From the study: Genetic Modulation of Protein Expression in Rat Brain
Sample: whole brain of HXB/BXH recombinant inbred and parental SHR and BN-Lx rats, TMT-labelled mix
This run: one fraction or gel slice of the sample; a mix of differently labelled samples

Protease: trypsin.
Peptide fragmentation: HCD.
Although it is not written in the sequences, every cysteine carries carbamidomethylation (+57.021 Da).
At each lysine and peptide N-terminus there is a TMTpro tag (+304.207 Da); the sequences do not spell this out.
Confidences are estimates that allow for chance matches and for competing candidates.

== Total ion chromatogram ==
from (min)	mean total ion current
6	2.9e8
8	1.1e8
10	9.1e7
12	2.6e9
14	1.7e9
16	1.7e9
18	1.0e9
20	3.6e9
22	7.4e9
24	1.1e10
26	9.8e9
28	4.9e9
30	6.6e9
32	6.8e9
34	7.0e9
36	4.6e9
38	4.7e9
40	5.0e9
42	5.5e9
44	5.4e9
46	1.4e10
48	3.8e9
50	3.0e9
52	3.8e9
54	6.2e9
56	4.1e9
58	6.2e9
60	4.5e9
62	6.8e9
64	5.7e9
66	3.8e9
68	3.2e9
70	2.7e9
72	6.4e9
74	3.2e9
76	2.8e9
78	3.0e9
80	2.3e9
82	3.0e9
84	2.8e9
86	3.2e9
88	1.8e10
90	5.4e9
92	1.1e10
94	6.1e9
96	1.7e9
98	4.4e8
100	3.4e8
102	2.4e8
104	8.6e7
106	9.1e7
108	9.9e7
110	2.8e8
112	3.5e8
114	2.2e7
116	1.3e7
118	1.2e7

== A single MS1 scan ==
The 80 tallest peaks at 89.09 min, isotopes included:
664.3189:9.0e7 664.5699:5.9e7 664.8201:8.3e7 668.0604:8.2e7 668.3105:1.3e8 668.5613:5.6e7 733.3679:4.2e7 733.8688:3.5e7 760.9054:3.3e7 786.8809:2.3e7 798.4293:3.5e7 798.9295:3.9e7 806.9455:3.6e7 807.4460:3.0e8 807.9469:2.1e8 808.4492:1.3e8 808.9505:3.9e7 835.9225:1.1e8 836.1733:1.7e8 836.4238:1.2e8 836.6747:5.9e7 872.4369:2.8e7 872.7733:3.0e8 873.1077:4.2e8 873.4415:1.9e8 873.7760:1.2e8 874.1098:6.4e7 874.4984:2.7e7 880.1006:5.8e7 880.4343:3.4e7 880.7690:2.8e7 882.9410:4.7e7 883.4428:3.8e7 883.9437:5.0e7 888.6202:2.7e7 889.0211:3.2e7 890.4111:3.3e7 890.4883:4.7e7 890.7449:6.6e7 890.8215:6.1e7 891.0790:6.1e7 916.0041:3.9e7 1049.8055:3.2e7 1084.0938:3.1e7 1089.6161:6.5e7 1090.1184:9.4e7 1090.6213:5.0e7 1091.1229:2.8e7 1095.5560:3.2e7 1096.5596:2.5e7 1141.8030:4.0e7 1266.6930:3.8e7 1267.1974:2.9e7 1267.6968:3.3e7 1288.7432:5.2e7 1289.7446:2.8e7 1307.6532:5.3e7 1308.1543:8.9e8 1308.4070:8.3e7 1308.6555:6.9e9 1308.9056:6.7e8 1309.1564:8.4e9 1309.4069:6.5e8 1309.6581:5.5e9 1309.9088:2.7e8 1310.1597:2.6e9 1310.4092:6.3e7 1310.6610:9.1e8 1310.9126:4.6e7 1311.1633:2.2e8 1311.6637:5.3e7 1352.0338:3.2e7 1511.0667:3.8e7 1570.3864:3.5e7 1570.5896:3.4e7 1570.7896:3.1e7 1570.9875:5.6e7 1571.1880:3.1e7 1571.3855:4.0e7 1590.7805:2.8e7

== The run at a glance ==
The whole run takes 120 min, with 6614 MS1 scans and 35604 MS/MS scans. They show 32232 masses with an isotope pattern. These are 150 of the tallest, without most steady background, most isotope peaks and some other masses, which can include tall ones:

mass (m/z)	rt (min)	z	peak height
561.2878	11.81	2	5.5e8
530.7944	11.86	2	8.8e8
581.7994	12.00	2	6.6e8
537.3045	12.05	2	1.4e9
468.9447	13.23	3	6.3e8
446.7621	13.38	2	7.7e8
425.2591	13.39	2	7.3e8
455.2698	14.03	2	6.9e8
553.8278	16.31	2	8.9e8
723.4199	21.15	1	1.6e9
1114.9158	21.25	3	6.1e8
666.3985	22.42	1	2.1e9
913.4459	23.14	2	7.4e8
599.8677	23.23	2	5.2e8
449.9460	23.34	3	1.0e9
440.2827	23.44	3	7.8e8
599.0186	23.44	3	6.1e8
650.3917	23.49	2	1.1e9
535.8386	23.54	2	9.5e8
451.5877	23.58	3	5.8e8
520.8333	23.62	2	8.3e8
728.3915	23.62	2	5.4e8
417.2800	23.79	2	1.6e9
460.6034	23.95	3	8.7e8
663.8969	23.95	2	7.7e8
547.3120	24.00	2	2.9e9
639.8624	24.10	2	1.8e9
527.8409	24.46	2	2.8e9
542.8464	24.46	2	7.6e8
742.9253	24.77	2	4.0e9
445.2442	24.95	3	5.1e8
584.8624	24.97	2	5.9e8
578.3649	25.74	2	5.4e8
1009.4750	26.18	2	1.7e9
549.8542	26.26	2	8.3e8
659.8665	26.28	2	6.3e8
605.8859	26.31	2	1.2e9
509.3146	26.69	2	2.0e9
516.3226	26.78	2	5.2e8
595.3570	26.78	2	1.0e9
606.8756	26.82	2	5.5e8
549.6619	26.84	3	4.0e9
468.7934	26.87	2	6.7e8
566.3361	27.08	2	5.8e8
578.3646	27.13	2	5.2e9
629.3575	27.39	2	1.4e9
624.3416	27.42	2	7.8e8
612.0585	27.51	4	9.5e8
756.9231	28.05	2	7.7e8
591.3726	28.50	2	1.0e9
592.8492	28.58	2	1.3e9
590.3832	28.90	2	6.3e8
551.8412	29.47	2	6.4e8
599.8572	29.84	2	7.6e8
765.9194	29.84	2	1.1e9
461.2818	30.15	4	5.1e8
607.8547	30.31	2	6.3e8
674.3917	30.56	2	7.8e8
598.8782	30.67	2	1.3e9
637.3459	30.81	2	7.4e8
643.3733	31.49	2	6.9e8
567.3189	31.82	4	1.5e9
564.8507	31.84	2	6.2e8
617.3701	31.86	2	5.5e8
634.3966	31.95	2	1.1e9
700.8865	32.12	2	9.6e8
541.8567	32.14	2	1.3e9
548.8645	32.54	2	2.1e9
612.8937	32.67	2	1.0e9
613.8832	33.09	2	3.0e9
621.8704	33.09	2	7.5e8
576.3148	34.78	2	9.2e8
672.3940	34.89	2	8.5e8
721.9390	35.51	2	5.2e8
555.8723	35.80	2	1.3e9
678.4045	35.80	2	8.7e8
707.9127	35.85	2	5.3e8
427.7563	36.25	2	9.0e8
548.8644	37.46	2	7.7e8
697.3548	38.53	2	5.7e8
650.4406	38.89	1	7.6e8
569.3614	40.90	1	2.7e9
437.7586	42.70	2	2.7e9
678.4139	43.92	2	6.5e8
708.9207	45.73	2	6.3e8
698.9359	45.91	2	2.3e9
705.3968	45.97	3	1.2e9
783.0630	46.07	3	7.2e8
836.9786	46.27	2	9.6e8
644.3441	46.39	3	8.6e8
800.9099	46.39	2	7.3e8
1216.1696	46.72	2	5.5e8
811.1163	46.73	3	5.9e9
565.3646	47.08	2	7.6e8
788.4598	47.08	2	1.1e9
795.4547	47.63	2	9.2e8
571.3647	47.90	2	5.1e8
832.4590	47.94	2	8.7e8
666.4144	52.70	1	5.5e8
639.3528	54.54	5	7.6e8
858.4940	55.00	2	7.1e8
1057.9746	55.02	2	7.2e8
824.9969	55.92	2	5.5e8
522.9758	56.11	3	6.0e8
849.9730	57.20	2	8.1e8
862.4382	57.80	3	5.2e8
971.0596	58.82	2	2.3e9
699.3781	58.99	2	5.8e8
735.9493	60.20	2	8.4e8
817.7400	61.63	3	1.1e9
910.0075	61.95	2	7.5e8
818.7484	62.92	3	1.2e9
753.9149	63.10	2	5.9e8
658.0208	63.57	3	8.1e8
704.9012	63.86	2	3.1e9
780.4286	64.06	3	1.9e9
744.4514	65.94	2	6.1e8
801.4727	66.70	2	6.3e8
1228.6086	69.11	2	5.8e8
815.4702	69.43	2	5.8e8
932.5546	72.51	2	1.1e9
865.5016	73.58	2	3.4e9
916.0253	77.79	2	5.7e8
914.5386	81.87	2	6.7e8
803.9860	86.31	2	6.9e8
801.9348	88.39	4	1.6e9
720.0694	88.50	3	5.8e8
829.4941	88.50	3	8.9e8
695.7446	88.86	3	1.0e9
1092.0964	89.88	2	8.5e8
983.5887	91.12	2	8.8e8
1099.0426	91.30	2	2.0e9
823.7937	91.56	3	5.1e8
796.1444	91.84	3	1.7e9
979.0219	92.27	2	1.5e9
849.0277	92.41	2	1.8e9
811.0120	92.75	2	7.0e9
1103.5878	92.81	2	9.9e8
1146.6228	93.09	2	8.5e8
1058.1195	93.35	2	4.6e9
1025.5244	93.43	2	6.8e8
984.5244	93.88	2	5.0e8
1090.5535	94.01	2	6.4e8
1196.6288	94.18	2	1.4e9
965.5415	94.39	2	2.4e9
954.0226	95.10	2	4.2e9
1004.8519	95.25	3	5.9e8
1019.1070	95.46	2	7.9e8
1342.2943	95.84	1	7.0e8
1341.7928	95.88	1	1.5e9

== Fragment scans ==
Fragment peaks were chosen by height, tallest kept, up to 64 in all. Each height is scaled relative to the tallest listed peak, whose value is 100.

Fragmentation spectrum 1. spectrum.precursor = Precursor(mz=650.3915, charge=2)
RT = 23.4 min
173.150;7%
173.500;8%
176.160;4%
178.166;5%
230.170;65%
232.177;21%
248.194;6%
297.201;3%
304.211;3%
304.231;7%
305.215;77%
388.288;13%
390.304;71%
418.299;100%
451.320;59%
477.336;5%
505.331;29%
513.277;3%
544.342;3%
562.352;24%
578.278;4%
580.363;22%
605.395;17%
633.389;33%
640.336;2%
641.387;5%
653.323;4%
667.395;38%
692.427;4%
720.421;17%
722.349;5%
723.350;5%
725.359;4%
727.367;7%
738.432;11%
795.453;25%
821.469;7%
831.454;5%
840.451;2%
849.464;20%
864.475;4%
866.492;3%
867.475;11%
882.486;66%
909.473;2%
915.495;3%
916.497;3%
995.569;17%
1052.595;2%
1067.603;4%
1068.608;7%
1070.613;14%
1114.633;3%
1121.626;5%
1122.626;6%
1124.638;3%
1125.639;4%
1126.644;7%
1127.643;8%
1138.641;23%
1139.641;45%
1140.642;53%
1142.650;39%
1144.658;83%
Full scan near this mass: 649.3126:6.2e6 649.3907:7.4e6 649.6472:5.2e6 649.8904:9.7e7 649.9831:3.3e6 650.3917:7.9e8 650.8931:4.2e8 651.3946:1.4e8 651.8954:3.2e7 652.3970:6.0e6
Ions assigned: 451.32: y1 | 580.36: y2 | 667.40: y3 | 738.43: y4 | 795.45: y5 | 882.49: y6 | 418.30: b1 | 505.33: b2 | 562.35: b3 | 633.39: b4 | 720.42: b5 | 849.46: b6 | 864.48: y6-H2O | 544.34: b3-H2O | 831.45: b6-H2O | 390.30: a1 | 477.34: a2 | 605.40: a4 | 692.43: a5 | 821.47: a6 | 641.39: prec-H2O²⁺ | 305.22: tag ion
Peptide call: ISGASEK
P(correct): 50%
Other possibilities: LSGASEK [50%]
Leucine and isoleucine cannot be told apart here.
Source protein: Glutamate dehydrogenase 1, mitochondrial (Glud1, P10860)

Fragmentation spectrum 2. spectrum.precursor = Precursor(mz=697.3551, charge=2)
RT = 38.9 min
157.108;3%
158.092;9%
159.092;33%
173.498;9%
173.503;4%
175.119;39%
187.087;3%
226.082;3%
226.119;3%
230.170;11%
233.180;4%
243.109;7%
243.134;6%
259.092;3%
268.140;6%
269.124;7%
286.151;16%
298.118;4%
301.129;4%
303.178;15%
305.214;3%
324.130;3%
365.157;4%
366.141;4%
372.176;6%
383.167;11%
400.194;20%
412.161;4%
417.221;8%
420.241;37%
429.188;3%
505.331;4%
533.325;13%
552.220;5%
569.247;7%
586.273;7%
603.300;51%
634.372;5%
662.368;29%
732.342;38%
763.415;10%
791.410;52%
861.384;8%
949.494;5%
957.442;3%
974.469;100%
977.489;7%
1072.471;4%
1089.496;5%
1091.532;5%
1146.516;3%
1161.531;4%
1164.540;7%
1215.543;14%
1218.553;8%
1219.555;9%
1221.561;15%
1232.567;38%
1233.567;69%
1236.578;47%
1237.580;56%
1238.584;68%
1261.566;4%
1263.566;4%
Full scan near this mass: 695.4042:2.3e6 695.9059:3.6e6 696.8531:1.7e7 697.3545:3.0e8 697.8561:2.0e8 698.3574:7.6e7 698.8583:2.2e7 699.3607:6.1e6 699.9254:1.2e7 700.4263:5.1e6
Ions assigned: 175.12: y1 | 303.18: y2 | 417.22: y3 | 603.30: y4 | 732.34: y5 | 861.38: y6 | 974.47: y7 | 420.24: b1 | 533.33: b2 | 662.37: b3 | 791.41: b4 | 977.49: b5 | 1091.53: b6 | 157.11: y1-H2O | 158.09: y1-NH3 | 286.15: y2-NH3 | 400.19: y3-NH3 | 586.27: y4-NH3 | 957.44: y7-NH3 | 505.33: a2 | 634.37: a3 | 763.42: a4 | 949.49: a5 | 243.11: int(NQ) | 243.13: int(LE) | 259.09: int(EE) | 301.13: int(WN) | 372.18: int(LEE) | 429.19: int(WNQ) | 159.09: W immonium | 305.21: tag ion
Peptide call: DLEEWNQR
P(correct): 99%
Other possibilities: none
Source protein: Clathrin light chain B (Cltb, P08082)

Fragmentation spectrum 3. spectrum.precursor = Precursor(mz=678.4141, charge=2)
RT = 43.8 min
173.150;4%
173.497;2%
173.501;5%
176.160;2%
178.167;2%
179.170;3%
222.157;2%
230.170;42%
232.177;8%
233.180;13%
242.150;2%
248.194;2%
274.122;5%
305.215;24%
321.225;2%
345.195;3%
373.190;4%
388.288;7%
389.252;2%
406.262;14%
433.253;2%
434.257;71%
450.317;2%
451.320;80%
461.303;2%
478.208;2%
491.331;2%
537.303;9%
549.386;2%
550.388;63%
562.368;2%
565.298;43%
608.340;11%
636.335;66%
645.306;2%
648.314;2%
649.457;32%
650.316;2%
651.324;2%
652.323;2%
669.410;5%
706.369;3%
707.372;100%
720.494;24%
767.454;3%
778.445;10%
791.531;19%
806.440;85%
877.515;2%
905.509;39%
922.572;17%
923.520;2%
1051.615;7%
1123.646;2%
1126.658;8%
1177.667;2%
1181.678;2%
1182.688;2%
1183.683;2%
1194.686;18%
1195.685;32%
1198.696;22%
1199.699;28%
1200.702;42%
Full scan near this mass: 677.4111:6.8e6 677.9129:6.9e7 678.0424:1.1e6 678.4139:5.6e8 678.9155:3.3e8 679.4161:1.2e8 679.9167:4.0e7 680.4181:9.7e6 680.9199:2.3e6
Ions assigned: 451.32: y1 | 550.39: y2 | 649.46: y3 | 720.49: y4 | 791.53: y5 | 922.57: y6 | 434.26: b1 | 565.30: b2 | 636.34: b3 | 707.37: b4 | 806.44: b5 | 905.51: b6 | 406.26: a1 | 537.30: a2 | 608.34: a3 | 778.45: a5 | 877.52: a6 | 669.41: prec-H2O²⁺ | 242.15: int(AAV) | 274.12: int(MAA) | 373.19: int(MAAV) | 305.22: tag ion
Peptide call: EMAAVVK
P(correct): 99%
Other possibilities: none
Source protein: Aspartate aminotransferase, mitochondrial (Got2, P00507)

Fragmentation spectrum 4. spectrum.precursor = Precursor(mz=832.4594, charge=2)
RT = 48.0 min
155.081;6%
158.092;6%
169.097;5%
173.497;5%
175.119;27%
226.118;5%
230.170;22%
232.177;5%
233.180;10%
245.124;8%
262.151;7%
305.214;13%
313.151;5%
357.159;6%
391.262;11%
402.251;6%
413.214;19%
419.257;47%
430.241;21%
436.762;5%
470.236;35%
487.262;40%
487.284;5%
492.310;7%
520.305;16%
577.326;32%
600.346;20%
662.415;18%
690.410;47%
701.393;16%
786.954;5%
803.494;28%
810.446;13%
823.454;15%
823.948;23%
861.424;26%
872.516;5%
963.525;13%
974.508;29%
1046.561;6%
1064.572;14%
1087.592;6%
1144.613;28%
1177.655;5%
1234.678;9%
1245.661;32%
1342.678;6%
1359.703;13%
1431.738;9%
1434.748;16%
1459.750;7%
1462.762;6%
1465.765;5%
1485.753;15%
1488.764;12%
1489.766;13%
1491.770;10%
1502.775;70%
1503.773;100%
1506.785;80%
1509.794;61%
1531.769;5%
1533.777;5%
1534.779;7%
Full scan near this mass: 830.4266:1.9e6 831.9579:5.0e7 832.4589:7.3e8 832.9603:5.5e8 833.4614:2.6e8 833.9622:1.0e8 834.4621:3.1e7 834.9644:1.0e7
Ions assigned: 175.12: y1 | 262.15: y2 | 430.24: y4 | 487.26: y5 | 600.35: y6 | 701.39: y7 | 861.42: y8 | 974.51: y9 | 1087.59: y10 | 1144.61: y11 | 1245.66: y12 | 419.26: b1 | 520.31: b2 | 577.33: b3 | 690.41: b4 | 803.49: b5 | 963.53: b6 | 1064.57: b7 | 1177.66: b8 | 1234.68: b9 | 158.09: y1-NH3 | 245.12: y2-NH3 | 413.21: y4-NH3 | 470.24: y5-NH3 | 1046.56: b7-H2O | 391.26: a1 | 492.31: a2 | 662.42: a4 | 823.45: prec-H2O²⁺ | 823.95: prec-NH3²⁺ | 155.08: int(GP) | 169.10: int(PA) | 226.12: int(GPA) | 313.15: int(GPAS) | 305.21: tag ion
Peptide call: NTGIICTIGPASR
P(correct): 99%
Other possibilities: none
Source protein: Pyruvate kinase PKM (Pkm, P11980)

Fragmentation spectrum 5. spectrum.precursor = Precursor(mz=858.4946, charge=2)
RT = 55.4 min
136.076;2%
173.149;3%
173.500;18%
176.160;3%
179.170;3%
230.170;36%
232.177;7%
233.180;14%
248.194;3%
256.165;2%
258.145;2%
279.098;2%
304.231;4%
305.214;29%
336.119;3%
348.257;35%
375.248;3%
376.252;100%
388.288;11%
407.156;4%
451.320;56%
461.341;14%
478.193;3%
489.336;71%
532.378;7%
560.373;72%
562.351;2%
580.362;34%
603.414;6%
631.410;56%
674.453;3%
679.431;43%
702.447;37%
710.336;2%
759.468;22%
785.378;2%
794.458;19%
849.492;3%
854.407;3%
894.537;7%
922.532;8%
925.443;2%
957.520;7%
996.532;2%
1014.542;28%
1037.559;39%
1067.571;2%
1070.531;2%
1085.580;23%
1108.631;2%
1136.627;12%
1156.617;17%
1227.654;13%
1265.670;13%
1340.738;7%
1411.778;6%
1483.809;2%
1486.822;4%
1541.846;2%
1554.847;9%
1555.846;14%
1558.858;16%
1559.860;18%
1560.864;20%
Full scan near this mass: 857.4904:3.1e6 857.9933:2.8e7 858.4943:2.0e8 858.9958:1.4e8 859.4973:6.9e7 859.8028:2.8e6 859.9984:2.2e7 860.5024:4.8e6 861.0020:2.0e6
Ions assigned: 451.32: y1 | 580.36: y2 | 679.43: y3 | 794.46: y4 | 957.52: y5 | 1014.54: y6 | 1085.58: y7 | 1156.62: y8 | 1227.65: y9 | 1340.74: y10 | 376.25: b1 | 489.34: b2 | 560.37: b3 | 631.41: b4 | 702.45: b5 | 759.47: b6 | 922.53: b7 | 1037.56: b8 | 1136.63: b9 | 1265.67: b10 | 562.35: y2-H2O | 996.53: y6-H2O | 1067.57: y7-H2O | 348.26: a1 | 461.34: a2 | 532.38: a3 | 603.41: a4 | 674.45: a5 | 894.54: a7 | 1108.63: a9 | 849.49: prec-H2O²⁺ | 256.17: int(LAA) | 279.10: int(YD) | 336.12: int(GYD) | 407.16: int(AGYD) | 136.08: Y immonium | 305.21: tag ion
Peptide call: ALAAAGYDVEK
P(correct): 99%
Other possibilities: none
Source protein: Histone H1.4 (H1-4, P15865) (or a close relative)

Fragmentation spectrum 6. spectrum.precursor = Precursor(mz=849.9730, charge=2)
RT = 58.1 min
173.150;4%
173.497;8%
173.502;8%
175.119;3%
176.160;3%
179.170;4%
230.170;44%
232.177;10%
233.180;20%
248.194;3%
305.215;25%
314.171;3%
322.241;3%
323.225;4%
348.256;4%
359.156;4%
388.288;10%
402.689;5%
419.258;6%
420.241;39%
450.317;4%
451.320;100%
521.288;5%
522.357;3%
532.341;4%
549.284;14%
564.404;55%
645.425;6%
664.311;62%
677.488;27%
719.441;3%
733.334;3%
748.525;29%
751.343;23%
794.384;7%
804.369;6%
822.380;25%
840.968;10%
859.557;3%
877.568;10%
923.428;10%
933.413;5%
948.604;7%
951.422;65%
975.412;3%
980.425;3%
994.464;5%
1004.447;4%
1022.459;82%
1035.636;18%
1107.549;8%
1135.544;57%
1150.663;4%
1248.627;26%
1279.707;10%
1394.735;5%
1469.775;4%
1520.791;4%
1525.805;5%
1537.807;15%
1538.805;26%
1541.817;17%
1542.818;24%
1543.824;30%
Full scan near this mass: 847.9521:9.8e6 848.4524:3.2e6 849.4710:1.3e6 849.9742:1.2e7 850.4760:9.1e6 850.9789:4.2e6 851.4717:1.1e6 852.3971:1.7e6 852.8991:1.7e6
Ions assigned: 451.32: y1 | 564.40: y2 | 677.49: y3 | 748.53: y4 | 877.57: y5 | 948.60: y6 | 1035.64: y7 | 1150.66: y8 | 1279.71: y9 | 420.24: b1 | 549.28: b2 | 664.31: b3 | 751.34: b4 | 822.38: b5 | 951.42: b6 | 1022.46: b7 | 1135.54: b8 | 1248.63: b9 | 859.56: y5-H2O | 733.33: b4-H2O | 804.37: b5-H2O | 933.41: b6-H2O | 1004.45: b7-H2O | 521.29: a2 | 794.38: a5 | 923.43: a6 | 994.46: a7 | 1107.55: a8 | 840.97: prec-H2O²⁺ | 314.17: int(EAL) | 359.16: int(SAEA) | 305.22: tag ion
Peptide call: DEDSAEALLK
P(correct): 99%
Other possibilities: none
Source protein: Spectrin alpha chain, non-erythrocytic 1 (Sptan1, P16086)

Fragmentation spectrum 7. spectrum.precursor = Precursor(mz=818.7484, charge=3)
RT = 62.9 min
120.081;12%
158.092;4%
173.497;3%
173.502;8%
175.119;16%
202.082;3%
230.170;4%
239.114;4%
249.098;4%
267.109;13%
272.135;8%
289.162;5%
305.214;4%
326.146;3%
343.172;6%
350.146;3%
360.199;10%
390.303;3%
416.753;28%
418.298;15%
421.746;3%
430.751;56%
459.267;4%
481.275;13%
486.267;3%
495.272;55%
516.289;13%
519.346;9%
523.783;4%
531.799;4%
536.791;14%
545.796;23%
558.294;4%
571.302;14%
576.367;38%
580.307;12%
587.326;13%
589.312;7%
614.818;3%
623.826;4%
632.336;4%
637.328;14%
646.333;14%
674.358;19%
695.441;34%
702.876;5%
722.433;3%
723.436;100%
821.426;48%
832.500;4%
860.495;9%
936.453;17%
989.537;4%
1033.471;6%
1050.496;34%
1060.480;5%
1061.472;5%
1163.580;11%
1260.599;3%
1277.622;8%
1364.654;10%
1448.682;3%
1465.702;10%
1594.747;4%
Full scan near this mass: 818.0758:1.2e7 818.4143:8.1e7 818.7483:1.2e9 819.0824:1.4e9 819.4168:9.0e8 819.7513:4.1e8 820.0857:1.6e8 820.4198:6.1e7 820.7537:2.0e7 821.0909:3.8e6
Ions assigned: 175.12: y1 | 289.16: y2 | 360.20: y3 | 459.27: y4 | 516.29: y5 | 587.33: y6 | 674.36: y7 | 821.43: y8 | 936.45: y9 | 1050.50: y10 | 1163.58: y11 | 1277.62: y12 | 1364.65: y13 | 1465.70: y14 | 1594.75: y15 | 418.30: b1 | 519.35: b2 | 576.37: b3 | 723.44: b4 | 860.50: b5 | 430.75: b5²⁺ | 989.54: b6 | 495.27: b6²⁺ | 545.80: b7²⁺ | 589.31: b8²⁺ | 646.33: b9²⁺ | 702.88: b10²⁺ | 158.09: y1-NH3 | 272.14: y2-NH3 | 343.17: y3-NH3 | 1033.47: y10-NH3 | 1260.60: y12-NH3 | 1448.68: y14-NH3 | 421.75: b5-H2O²⁺ | 486.27: b6-H2O²⁺ | 536.79: b7-H2O²⁺ | 580.31: b8-H2O²⁺ | 637.33: b9-H2O²⁺ | 390.30: a1 | 695.44: a4 | 832.50: a5 | 202.08: int(SN) | 239.11: int(HE-CO) | 249.10: int(HE-H2O) | 267.11: int(HE) | 120.08: F immonium | 305.21: tag ion
Peptide call: LTGFHETSNINDFSAGVANR
P(correct): 99%
Other possibilities: none
Source protein: Glutamine synthetase (Glul, P09606)

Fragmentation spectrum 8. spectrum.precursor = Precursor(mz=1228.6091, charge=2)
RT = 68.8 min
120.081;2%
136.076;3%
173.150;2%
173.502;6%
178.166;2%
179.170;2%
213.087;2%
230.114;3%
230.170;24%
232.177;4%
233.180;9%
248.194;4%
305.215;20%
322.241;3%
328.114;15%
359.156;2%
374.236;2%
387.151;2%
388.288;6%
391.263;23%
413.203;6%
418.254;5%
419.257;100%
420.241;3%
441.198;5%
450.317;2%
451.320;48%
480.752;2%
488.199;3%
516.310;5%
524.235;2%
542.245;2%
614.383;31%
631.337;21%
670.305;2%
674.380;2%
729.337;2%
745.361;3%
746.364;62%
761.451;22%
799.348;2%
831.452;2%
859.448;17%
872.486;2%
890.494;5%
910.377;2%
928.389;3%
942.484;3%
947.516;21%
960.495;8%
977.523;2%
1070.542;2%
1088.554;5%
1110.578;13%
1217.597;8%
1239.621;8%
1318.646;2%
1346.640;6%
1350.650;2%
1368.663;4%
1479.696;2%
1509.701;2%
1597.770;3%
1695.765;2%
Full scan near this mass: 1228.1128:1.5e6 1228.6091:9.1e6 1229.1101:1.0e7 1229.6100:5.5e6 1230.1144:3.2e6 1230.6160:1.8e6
Ions assigned: 451.32: y1 | 614.38: y2 | 761.45: y3 | 890.49: y4 | 947.52: y5 | 1110.58: y6 | 1239.62: y7 | 1368.66: y8 | 1597.77: y10 | 419.26: b1 | 516.31: b2 | 631.34: b3 | 746.36: b4 | 859.45: b5 | 960.50: b6 | 1088.55: b7 | 1217.60: b8 | 1346.64: b9 | 1509.70: b10 | 1695.77: b12 | 872.49: y4-H2O | 1350.65: y8-H2O | 1479.70: y9-NH3 | 729.34: b4-NH3 | 942.48: b6-H2O | 1070.54: b7-H2O | 391.26: a1 | 831.45: a5 | 1318.65: a9 | 213.09: int(PD) | 230.11: int(TQ) | 328.11: int(PDD) | 359.16: int(TQE) | 387.15: int(QEE) | 441.20: int(PDDI) | 488.20: int(TQEE) | 542.25: int(PDDIT) | 670.31: int(PDDITQ) | 120.08: F immonium | 136.08: Y immonium | 305.22: tag ion
Peptide call: NPDDITQEEYGEFYK
P(correct): 99%
Other possibilities: none
Source protein: Heat shock protein HSP 90-beta (Hsp90ab1, P34058)

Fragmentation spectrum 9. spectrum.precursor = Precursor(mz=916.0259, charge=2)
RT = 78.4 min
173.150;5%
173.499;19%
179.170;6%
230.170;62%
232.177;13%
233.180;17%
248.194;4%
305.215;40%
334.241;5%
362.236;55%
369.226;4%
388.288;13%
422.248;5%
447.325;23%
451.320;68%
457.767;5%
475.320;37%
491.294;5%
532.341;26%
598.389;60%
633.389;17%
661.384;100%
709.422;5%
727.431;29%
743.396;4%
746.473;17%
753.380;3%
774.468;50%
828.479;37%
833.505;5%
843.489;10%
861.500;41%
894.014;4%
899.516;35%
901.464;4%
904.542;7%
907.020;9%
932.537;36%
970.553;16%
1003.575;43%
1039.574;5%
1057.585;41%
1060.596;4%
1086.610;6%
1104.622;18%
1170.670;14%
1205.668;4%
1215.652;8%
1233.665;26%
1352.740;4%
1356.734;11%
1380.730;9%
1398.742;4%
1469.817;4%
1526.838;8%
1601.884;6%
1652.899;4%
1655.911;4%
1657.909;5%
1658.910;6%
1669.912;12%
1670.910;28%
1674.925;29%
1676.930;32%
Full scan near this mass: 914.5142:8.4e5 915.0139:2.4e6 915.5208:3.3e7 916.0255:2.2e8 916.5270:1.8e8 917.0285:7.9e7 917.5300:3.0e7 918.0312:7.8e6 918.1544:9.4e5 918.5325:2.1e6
Ions assigned: 451.32: y1 | 598.39: y2 | 727.43: y3 | 828.48: y4 | 899.52: y5 | 970.55: y6 | 1057.59: y7 | 1170.67: y8 | 1356.73: y10 | 1469.82: y11 | 362.24: b1 | 475.32: b2 | 532.34: b3 | 661.38: b4 | 774.47: b5 | 861.50: b6 | 932.54: b7 | 1003.58: b8 | 1104.62: b9 | 1233.67: b10 | 1380.73: b11 | 709.42: y3-H2O | 1039.57: y7-H2O | 843.49: b6-H2O | 1086.61: b9-H2O | 1215.65: b10-H2O | 334.24: a1 | 447.33: a2 | 633.39: a4 | 746.47: a5 | 833.51: a6 | 904.54: a7 | 1205.67: a10 | 1352.74: a11 | 907.02: prec-H2O²⁺ | 305.22: tag ion
Peptide call: GLGEISAATEFK
P(correct): 99%
Other possibilities: none
Source protein: Neural cell adhesion molecule 1 (Ncam1, P13596)

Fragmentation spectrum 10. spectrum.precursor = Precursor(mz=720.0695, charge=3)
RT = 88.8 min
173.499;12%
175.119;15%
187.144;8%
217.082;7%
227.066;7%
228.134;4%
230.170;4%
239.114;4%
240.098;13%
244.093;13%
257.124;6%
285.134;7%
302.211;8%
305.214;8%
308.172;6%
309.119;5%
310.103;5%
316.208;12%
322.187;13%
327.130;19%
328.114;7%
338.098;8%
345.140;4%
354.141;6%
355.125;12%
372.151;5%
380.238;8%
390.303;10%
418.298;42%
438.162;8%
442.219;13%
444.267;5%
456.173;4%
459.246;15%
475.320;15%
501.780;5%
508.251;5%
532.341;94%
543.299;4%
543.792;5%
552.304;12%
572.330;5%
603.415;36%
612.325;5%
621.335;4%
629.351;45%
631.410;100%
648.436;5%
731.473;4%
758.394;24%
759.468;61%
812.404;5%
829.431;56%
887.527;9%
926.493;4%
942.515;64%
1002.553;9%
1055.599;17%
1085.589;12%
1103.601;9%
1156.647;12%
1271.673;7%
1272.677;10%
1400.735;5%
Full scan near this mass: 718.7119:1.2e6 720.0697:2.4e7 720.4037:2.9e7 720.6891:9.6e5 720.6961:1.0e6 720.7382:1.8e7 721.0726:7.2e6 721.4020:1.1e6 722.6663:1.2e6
Ions assigned: 175.12: y1 | 322.19: y2 | 459.25: y3 | 572.33: y4 | 629.35: y5 | 758.39: y6 | 829.43: y7 | 942.52: y8 | 1055.60: y9 | 1156.65: y10 | 1271.67: y11 | 418.30: b1 | 475.32: b2 | 532.34: b3 | 631.41: b4 | 759.47: b5 | 887.53: b6 | 1002.55: b7 | 1103.60: b8 | 442.22: y3-NH3 | 612.33: y5-NH3 | 812.40: y7-NH3 | 1085.59: b8-H2O | 390.30: a1 | 603.42: a4 | 731.47: a5 | 217.08: int(DT) | 228.13: int(VQ) | 244.09: int(QD) | 257.12: int(QQ) | 285.13: int(HF) | 308.17: int(GLH) | 327.13: int(QDT-H2O) | 345.14: int(QDT) | 372.15: int(QQD) | 305.21: tag ion | 1272.68: y11+i
Peptide call: IGGVQQDTILAEGLHFR
P(correct): 99%
Other possibilities: none
Source protein: Prohibitin-2 (Phb2, Q5XIH7)

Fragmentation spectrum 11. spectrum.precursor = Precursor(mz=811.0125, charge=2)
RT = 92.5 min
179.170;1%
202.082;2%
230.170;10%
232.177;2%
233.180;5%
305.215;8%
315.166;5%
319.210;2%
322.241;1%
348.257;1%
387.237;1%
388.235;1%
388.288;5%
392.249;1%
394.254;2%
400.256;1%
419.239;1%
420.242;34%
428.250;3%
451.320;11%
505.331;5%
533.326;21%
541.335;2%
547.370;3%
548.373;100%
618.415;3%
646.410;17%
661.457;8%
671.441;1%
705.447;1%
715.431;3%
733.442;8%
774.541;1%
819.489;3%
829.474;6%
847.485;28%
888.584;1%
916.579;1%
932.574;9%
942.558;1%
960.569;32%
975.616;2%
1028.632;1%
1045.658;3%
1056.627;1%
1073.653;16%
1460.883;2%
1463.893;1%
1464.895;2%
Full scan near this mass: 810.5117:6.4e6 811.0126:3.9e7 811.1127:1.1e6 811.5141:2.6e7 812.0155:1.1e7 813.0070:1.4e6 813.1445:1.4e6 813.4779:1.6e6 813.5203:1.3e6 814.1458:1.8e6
Ions assigned: 451.32: y1 | 548.37: y2 | 661.46: y3 | 774.54: y4 | 888.58: y5 | 975.62: y6 | 420.24: b1 | 533.33: b2 | 646.41: b3 | 733.44: b4 | 847.49: b5 | 960.57: b6 | 1073.65: b7 | 715.43: b4-H2O | 829.47: b5-H2O | 942.56: b6-H2O | 1056.63: b7-NH3 | 392.25: a1 | 505.33: a2 | 618.42: a3 | 705.45: a4 | 819.49: a5 | 932.57: a6 | 1045.66: a7 | 202.08: int(SN) | 315.17: int(LSN) | 428.25: int(ILSN) | 305.22: tag ion
Peptide call: DILSNLIPK
P(correct): 99%
Other possibilities: none
Source protein: Citrate synthase, mitochondrial (Cs, Q8VHF5)

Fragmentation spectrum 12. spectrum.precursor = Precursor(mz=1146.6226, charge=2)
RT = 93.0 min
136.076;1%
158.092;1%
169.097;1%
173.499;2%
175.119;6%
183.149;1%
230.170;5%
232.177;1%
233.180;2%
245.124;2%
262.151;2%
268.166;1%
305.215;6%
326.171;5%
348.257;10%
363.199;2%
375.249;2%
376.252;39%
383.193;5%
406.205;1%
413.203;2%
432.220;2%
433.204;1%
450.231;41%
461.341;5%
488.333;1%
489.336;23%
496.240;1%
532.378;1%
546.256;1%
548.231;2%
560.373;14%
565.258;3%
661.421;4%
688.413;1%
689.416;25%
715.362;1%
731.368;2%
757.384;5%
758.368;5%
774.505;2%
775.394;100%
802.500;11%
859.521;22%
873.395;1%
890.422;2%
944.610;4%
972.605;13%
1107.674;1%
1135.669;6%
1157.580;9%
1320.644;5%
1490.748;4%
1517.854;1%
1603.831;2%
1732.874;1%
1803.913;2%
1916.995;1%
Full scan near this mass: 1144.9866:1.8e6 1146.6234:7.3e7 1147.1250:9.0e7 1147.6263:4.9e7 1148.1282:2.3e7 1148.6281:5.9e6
Ions assigned: 175.12: y1 | 262.15: y2 | 363.20: y3 | 450.23: y4 | 565.26: y5 | 775.39: y7 | 890.42: y8 | 1157.58: y11 | 1320.64: y12 | 1490.75: y14 | 1603.83: y15 | 1732.87: y16 | 1803.91: y17 | 1917.00: y18 | 376.25: b1 | 489.34: b2 | 560.37: b3 | 689.42: b4 | 802.50: b5 | 859.52: b6 | 972.61: b7 | 1135.67: b8 | 1517.85: b12 | 158.09: y1-NH3 | 245.12: y2-NH3 | 432.22: y4-H2O | 433.20: y4-NH3 | 548.23: y5-NH3 | 757.38: y7-H2O | 758.37: y7-NH3 | 873.40: y8-NH3 | 348.26: a1 | 461.34: a2 | 532.38: a3 | 661.42: a4 | 774.51: a5 | 944.61: a7 | 1107.67: a8 | 169.10: int(PA) | 268.17: int(PAV) | 326.17: int(DPL) | 383.19: int(PAVD) | 413.20: int(PLDS) | 136.08: Y immonium | 305.22: tag ion
Peptide call: AIAELGIYPAVDPLDSTSR
P(correct): 99%
Other possibilities: none
Source protein: ATP synthase F(1) complex catalytic subunit beta, mitochondrial (Atp5f1b, P10719)

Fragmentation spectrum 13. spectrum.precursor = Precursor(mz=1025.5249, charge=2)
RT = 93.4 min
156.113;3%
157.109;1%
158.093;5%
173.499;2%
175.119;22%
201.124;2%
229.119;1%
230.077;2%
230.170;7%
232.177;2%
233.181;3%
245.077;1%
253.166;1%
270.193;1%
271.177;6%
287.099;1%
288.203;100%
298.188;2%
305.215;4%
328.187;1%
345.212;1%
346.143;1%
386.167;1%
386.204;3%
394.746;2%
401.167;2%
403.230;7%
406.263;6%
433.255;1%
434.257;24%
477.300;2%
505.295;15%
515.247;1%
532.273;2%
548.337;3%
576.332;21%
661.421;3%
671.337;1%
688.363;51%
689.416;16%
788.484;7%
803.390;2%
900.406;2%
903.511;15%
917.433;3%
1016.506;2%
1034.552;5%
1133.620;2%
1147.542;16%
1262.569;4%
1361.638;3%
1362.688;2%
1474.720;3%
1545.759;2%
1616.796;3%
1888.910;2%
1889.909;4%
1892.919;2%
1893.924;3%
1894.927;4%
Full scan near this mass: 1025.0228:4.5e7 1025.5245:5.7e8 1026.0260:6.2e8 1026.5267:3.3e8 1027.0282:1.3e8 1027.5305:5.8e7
Ions assigned: 175.12: y1 | 288.20: y2 | 403.23: y3 | 532.27: y4 | 688.36: y6 | 803.39: y7 | 917.43: y8 | 1016.51: y9 | 1147.54: y10 | 1262.57: y11 | 1361.64: y12 | 1474.72: y13 | 1545.76: y14 | 1616.80: y15 | 434.26: b1 | 505.30: b2 | 576.33: b3 | 689.42: b4 | 788.48: b5 | 903.51: b6 | 1034.55: b7 | 1133.62: b8 | 1362.69: b10 | 157.11: y1-H2O | 158.09: y1-NH3 | 270.19: y2-H2O | 271.18: y2-NH3 | 386.20: y3-NH3 | 515.25: y4-NH3 | 671.34: y6-NH3 | 900.41: y8-NH3 | 406.26: a1 | 477.30: a2 | 548.34: a3 | 661.42: a4 | 201.12: int(VE-CO) | 229.12: int(VE) | 230.08: int(ND) | 245.08: int(ED) | 287.10: int(NDG) | 328.19: int(LVD) | 346.14: int(VDM) | 386.17: int(VNDG) | 401.17: int(DGVE) | 305.22: tag ion
Peptide call: EAALVDMVNDGVEDLR
P(correct): 99%
Other possibilities: none
Source protein: Glutathione S-transferase P (Gstp1, P04906)

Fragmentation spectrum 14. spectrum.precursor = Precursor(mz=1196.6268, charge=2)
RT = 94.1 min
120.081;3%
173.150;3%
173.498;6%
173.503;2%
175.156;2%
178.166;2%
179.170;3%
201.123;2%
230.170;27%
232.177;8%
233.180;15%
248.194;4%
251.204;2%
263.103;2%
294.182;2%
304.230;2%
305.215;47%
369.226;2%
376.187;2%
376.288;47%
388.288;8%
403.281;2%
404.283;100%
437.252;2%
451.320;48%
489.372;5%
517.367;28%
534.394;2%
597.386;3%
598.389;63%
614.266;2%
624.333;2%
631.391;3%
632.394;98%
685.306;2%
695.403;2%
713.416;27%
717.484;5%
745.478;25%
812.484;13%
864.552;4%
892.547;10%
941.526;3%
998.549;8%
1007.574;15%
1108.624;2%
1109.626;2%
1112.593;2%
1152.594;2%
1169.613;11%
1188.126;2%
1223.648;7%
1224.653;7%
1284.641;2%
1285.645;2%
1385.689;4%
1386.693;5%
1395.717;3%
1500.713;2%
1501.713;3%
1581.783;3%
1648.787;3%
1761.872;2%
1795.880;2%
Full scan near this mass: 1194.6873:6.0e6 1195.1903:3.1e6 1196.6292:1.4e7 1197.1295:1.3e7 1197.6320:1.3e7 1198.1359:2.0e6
Ions assigned: 451.32: y1 | 598.39: y2 | 713.42: y3 | 812.48: y4 | 941.53: y5 | 998.55: y6 | 1112.59: y7 | 1169.61: y8 | 1284.64: y9 | 1385.69: y10 | 1500.71: y11 | 404.28: b1 | 517.37: b2 | 632.39: b3 | 745.48: b4 | 892.55: b5 | 1007.57: b6 | 1108.62: b7 | 1223.65: b8 | 695.40: y3-H2O | 1152.59: y8-NH3 | 376.29: a1 | 489.37: a2 | 717.48: a4 | 864.55: a5 | 1188.13: prec-NH3²⁺ | 263.10: int(FD) | 376.19: int(DIF) | 120.08: F immonium | 305.22: tag ion | 1109.63: b7+i | 1224.65: b8+i | 1285.65: y9+i | 1386.69: y10+i | 1501.71: y11+i
Peptide call: VIDIFDTDGNGEVDFK
P(correct): 99%
Other possibilities: none
Source protein: Calcineurin subunit B type 1 (Ppp3r1, P63100)

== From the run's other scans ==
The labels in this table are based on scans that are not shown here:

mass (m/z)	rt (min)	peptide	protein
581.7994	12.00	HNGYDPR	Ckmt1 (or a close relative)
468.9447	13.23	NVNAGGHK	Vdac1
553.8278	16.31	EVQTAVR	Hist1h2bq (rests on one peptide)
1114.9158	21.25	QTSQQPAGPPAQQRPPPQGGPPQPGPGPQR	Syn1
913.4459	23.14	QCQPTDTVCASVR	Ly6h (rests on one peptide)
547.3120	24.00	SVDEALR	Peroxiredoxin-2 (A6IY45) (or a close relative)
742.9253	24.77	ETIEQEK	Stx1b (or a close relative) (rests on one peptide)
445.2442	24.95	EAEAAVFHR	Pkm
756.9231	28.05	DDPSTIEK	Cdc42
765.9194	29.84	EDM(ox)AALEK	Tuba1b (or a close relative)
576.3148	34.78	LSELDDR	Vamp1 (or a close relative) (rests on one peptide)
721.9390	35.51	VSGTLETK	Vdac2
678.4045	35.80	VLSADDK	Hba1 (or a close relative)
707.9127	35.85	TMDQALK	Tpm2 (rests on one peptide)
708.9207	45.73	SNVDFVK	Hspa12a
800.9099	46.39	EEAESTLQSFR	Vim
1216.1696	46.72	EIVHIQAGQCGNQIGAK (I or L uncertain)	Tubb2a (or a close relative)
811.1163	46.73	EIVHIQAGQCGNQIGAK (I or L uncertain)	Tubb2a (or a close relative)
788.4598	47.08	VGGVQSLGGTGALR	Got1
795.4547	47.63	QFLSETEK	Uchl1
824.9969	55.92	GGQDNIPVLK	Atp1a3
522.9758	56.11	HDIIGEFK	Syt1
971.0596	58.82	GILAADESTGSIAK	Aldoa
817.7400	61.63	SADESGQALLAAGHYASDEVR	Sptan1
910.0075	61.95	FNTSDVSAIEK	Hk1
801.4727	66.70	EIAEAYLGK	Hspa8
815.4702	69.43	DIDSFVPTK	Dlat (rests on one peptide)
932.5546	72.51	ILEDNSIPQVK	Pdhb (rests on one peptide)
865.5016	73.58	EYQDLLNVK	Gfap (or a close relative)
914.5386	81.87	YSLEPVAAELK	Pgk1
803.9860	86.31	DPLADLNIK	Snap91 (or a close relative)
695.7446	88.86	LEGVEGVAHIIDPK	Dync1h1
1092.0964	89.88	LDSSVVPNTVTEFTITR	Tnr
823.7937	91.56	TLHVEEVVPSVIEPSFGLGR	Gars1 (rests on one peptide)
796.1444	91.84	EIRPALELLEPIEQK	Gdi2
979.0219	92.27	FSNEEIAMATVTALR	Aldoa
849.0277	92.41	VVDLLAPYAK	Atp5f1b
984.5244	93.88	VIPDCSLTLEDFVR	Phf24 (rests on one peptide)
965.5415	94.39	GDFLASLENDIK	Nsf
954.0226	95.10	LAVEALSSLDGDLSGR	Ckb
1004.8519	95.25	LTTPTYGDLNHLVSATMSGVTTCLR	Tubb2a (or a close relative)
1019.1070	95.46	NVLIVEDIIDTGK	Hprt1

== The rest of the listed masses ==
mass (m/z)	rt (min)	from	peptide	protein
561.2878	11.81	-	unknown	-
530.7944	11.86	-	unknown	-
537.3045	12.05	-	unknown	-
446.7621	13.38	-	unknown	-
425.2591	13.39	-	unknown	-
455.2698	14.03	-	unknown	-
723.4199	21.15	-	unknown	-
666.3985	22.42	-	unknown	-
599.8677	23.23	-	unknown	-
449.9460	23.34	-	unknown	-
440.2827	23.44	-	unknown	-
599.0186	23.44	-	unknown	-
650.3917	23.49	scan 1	ISGASEK (I or L uncertain)	Glud1
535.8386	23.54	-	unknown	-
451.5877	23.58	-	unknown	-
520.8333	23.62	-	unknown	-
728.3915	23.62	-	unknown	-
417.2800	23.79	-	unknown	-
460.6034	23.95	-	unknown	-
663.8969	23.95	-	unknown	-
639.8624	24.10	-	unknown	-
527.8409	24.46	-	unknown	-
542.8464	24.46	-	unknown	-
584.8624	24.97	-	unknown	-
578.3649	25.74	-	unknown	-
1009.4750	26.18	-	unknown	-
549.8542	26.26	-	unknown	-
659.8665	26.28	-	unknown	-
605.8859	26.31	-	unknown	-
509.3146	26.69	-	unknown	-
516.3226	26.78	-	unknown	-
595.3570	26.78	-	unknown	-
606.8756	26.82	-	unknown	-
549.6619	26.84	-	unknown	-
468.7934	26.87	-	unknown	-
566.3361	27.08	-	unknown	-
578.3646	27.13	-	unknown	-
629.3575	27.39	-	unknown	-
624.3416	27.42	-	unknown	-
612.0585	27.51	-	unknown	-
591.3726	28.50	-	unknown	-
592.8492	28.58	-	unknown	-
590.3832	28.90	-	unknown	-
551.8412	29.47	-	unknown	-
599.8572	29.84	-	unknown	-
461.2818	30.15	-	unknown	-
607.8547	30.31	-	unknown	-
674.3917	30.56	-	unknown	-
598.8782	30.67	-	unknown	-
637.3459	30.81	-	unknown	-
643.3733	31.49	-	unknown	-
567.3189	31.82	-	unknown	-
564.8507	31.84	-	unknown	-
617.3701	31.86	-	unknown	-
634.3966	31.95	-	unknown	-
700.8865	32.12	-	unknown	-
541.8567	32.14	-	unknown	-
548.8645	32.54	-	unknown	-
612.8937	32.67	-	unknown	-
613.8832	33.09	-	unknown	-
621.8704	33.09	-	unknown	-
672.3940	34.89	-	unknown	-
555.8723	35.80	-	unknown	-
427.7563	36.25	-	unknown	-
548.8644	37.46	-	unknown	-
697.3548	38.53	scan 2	DLEEWNQR	Cltb
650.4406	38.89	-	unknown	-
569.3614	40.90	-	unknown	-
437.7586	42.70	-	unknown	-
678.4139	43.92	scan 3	EMAAVVK	Got2
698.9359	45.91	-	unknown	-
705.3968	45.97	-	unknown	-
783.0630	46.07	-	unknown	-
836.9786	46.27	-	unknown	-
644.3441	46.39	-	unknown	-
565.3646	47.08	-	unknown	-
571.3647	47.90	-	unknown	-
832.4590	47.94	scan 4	NTGIICTIGPASR	Pkm
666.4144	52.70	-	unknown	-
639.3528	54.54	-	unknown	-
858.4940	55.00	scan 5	ALAAAGYDVEK	H1-4 (or a close relative)
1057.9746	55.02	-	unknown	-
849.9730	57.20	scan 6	DEDSAEALLK	Sptan1
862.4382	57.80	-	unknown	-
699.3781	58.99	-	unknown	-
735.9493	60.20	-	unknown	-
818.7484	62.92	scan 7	LTGFHETSNINDFSAGVANR	Glul
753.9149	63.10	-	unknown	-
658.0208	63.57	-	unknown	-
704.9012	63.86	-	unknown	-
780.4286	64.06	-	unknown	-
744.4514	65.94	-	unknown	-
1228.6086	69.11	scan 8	NPDDITQEEYGEFYK	Hsp90ab1
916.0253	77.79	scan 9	GLGEISAATEFK	Ncam1
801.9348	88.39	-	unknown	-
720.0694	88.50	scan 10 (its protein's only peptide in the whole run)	IGGVQQDTILAEGLHFR	Phb2 (rests on one peptide)
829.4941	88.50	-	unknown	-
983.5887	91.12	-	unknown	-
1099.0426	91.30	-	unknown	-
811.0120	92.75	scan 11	DILSNLIPK	Cs
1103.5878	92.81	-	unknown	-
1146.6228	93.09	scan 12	AIAELGIYPAVDPLDSTSR	Atp5f1b
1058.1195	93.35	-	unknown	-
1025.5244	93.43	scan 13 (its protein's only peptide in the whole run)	EAALVDMVNDGVEDLR	Gstp1 (rests on one peptide)
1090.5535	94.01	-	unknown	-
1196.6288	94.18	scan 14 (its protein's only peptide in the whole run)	VIDIFDTDGNGEVDFK	Ppp3r1 (rests on one peptide)
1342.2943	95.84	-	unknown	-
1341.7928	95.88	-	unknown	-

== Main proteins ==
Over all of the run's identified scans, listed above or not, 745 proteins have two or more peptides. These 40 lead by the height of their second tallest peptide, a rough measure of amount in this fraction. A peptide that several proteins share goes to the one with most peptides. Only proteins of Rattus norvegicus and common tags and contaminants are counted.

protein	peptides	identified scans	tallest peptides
Fructose-bisphosphate aldolase A (Aldoa, P05065)	3	38	2.3e9 1.5e9 3.5e8
Tubulin alpha-1B chain (Tuba1b, Q6P9V9) (or a close relative)	9	126	7.0e9 1.1e9 2.4e8
ATP synthase F(1) complex catalytic subunit beta, mitochondrial (Atp5f1b, P10719)	7	69	1.8e9 8.5e8 2.5e8
Spectrin alpha chain, non-erythrocytic 1 (Sptan1, P16086)	14	37	1.1e9 8.1e8 4.7e8
Tubulin beta-2A chain (Tubb2a, P85108) (or a close relative)	5	29	2.4e9 5.9e8 7.2e6
Pyruvate kinase PKM (Pkm, P11980)	4	33	8.7e8 5.1e8 6.5e6
Synaptotagmin-1 (Syt1, P21707)	3	33	6.0e8 4.9e8 3.7e7
Endoplasmic reticulum chaperone BiP (Hspa5, P06761)	6	19	2.5e9 4.9e8 2.9e7
Spectrin beta chain (Sptbn1, A6JQC5)	17	34	4.8e8 4.8e8 2.4e8
Vimentin (Vim, P31000)	5	17	7.3e8 3.7e8 2.9e8
Cytoplasmic dynein 1 heavy chain 1 (Dync1h1, P38650)	17	38	1.0e9 3.5e8 2.3e8
Stress-70 protein, mitochondrial (Hspa9, P48721)	5	18	4.7e8 2.9e8 1.0e8
Inositol 1,4,5-trisphosphate-gated calcium channel ITPR1 (Itpr1, P29994)	13	30	3.5e8 2.7e8 2.4e8
Cytochrome b-c1 complex subunit 2, mitochondrial (Uqcrc2, P32551)	4	13	3.4e8 2.7e8 1.7e6
Heat shock 70 kDa protein 12A (Hspa12a, A0A8I6A691)	4	6	6.3e8 2.7e8 1.8e7
Thioredoxin-dependent peroxide reductase, mitochondrial (Prdx3, A0A8I5ZMG4)	2	5	4.0e8 2.7e8
Aspartate aminotransferase, mitochondrial (Got2, P00507)	3	31	6.5e8 2.3e8 8.6e5
Aspartate aminotransferase, cytoplasmic (Got1, P13221)	3	15	1.1e9 2.2e8 1.4e7
Creatine kinase B-type (Ckb, P07335)	3	37	4.2e9 2.1e8 5.4e7
Heat shock protein HSP 90-alpha (Hsp90aa1, P82995)	7	89	3.2e8 2.0e8 1.4e8
Glucose-6-phosphate isomerase (Gpi, Q6P6V0)	5	13	4.8e8 2.0e8 3.7e7
Unconventional myosin-Va (Myo5a, Q9QYF3)	3	12	2.3e8 2.0e8 1.2e8
Cullin-5 (Cul5, Q9JJ31)	4	5	2.2e8 2.0e8 1.3e7
Ankyrin 2 (Ank2, F1M5N3)	13	27	2.8e8 1.9e8 8.3e7
Sodium/potassium-transporting ATPase subunit alpha-3 (Atp1a3, P06687)	10	25	5.5e8 1.9e8 5.6e7
Cytochrome b-c1 complex subunit 1, mitochondrial (Uqcrc1, Q68FY0)	2	18	2.3e8 1.8e8
Sarcoplasmic/endoplasmic reticulum calcium ATPase 2 (Atp2a2, P11507)	6	14	3.3e8 1.7e8 1.6e7
T-complex protein 1 subunit eta (Cct7, A0A8I6AR12)	5	8	3.9e8 1.7e8 8.7e6
Glutamine synthetase (Glul, P09606)	4	22	1.2e9 1.6e8 4.4e7
Plectin (Plec, P30427)	9	17	2.0e8 1.6e8 8.6e7
Aldo-keto reductase family 1 member A1 (Akr1a1, P51635)	2	6	1.8e8 1.5e8
Rab GDP dissociation inhibitor beta (Gdi2, P50399)	3	5	1.7e9 1.5e8 1.3e7
Microtubule-associated protein 2 (Map2, P15146)	9	18	3.6e8 1.4e8 1.0e8
AP-2 complex subunit alpha-2 (Ap2a2, P18484)	4	9	2.6e8 1.4e8 3.7e7
V-type proton ATPase subunit C 1 (Atp6v1c1, Q5FVI6)	2	8	2.8e8 1.4e8
Stress-induced-phosphoprotein 1 (Stip1, O35814)	3	16	2.5e8 1.3e8 2.9e7
Albumin (Alb, P02770)	4	23	1.6e8 1.2e8 2.7e7
Dihydropyrimidinase-related protein 2 (Dpysl2, P47942)	4	9	1.6e8 1.2e8 7.3e6
Microtubule-associated protein 1B (Map1b, P15205)	7	22	1.2e8 1.1e8 3.2e7
Myosin-10 (Myh10, Q9JLT0)	3	9	1.5e8 1.1e8 2.8e7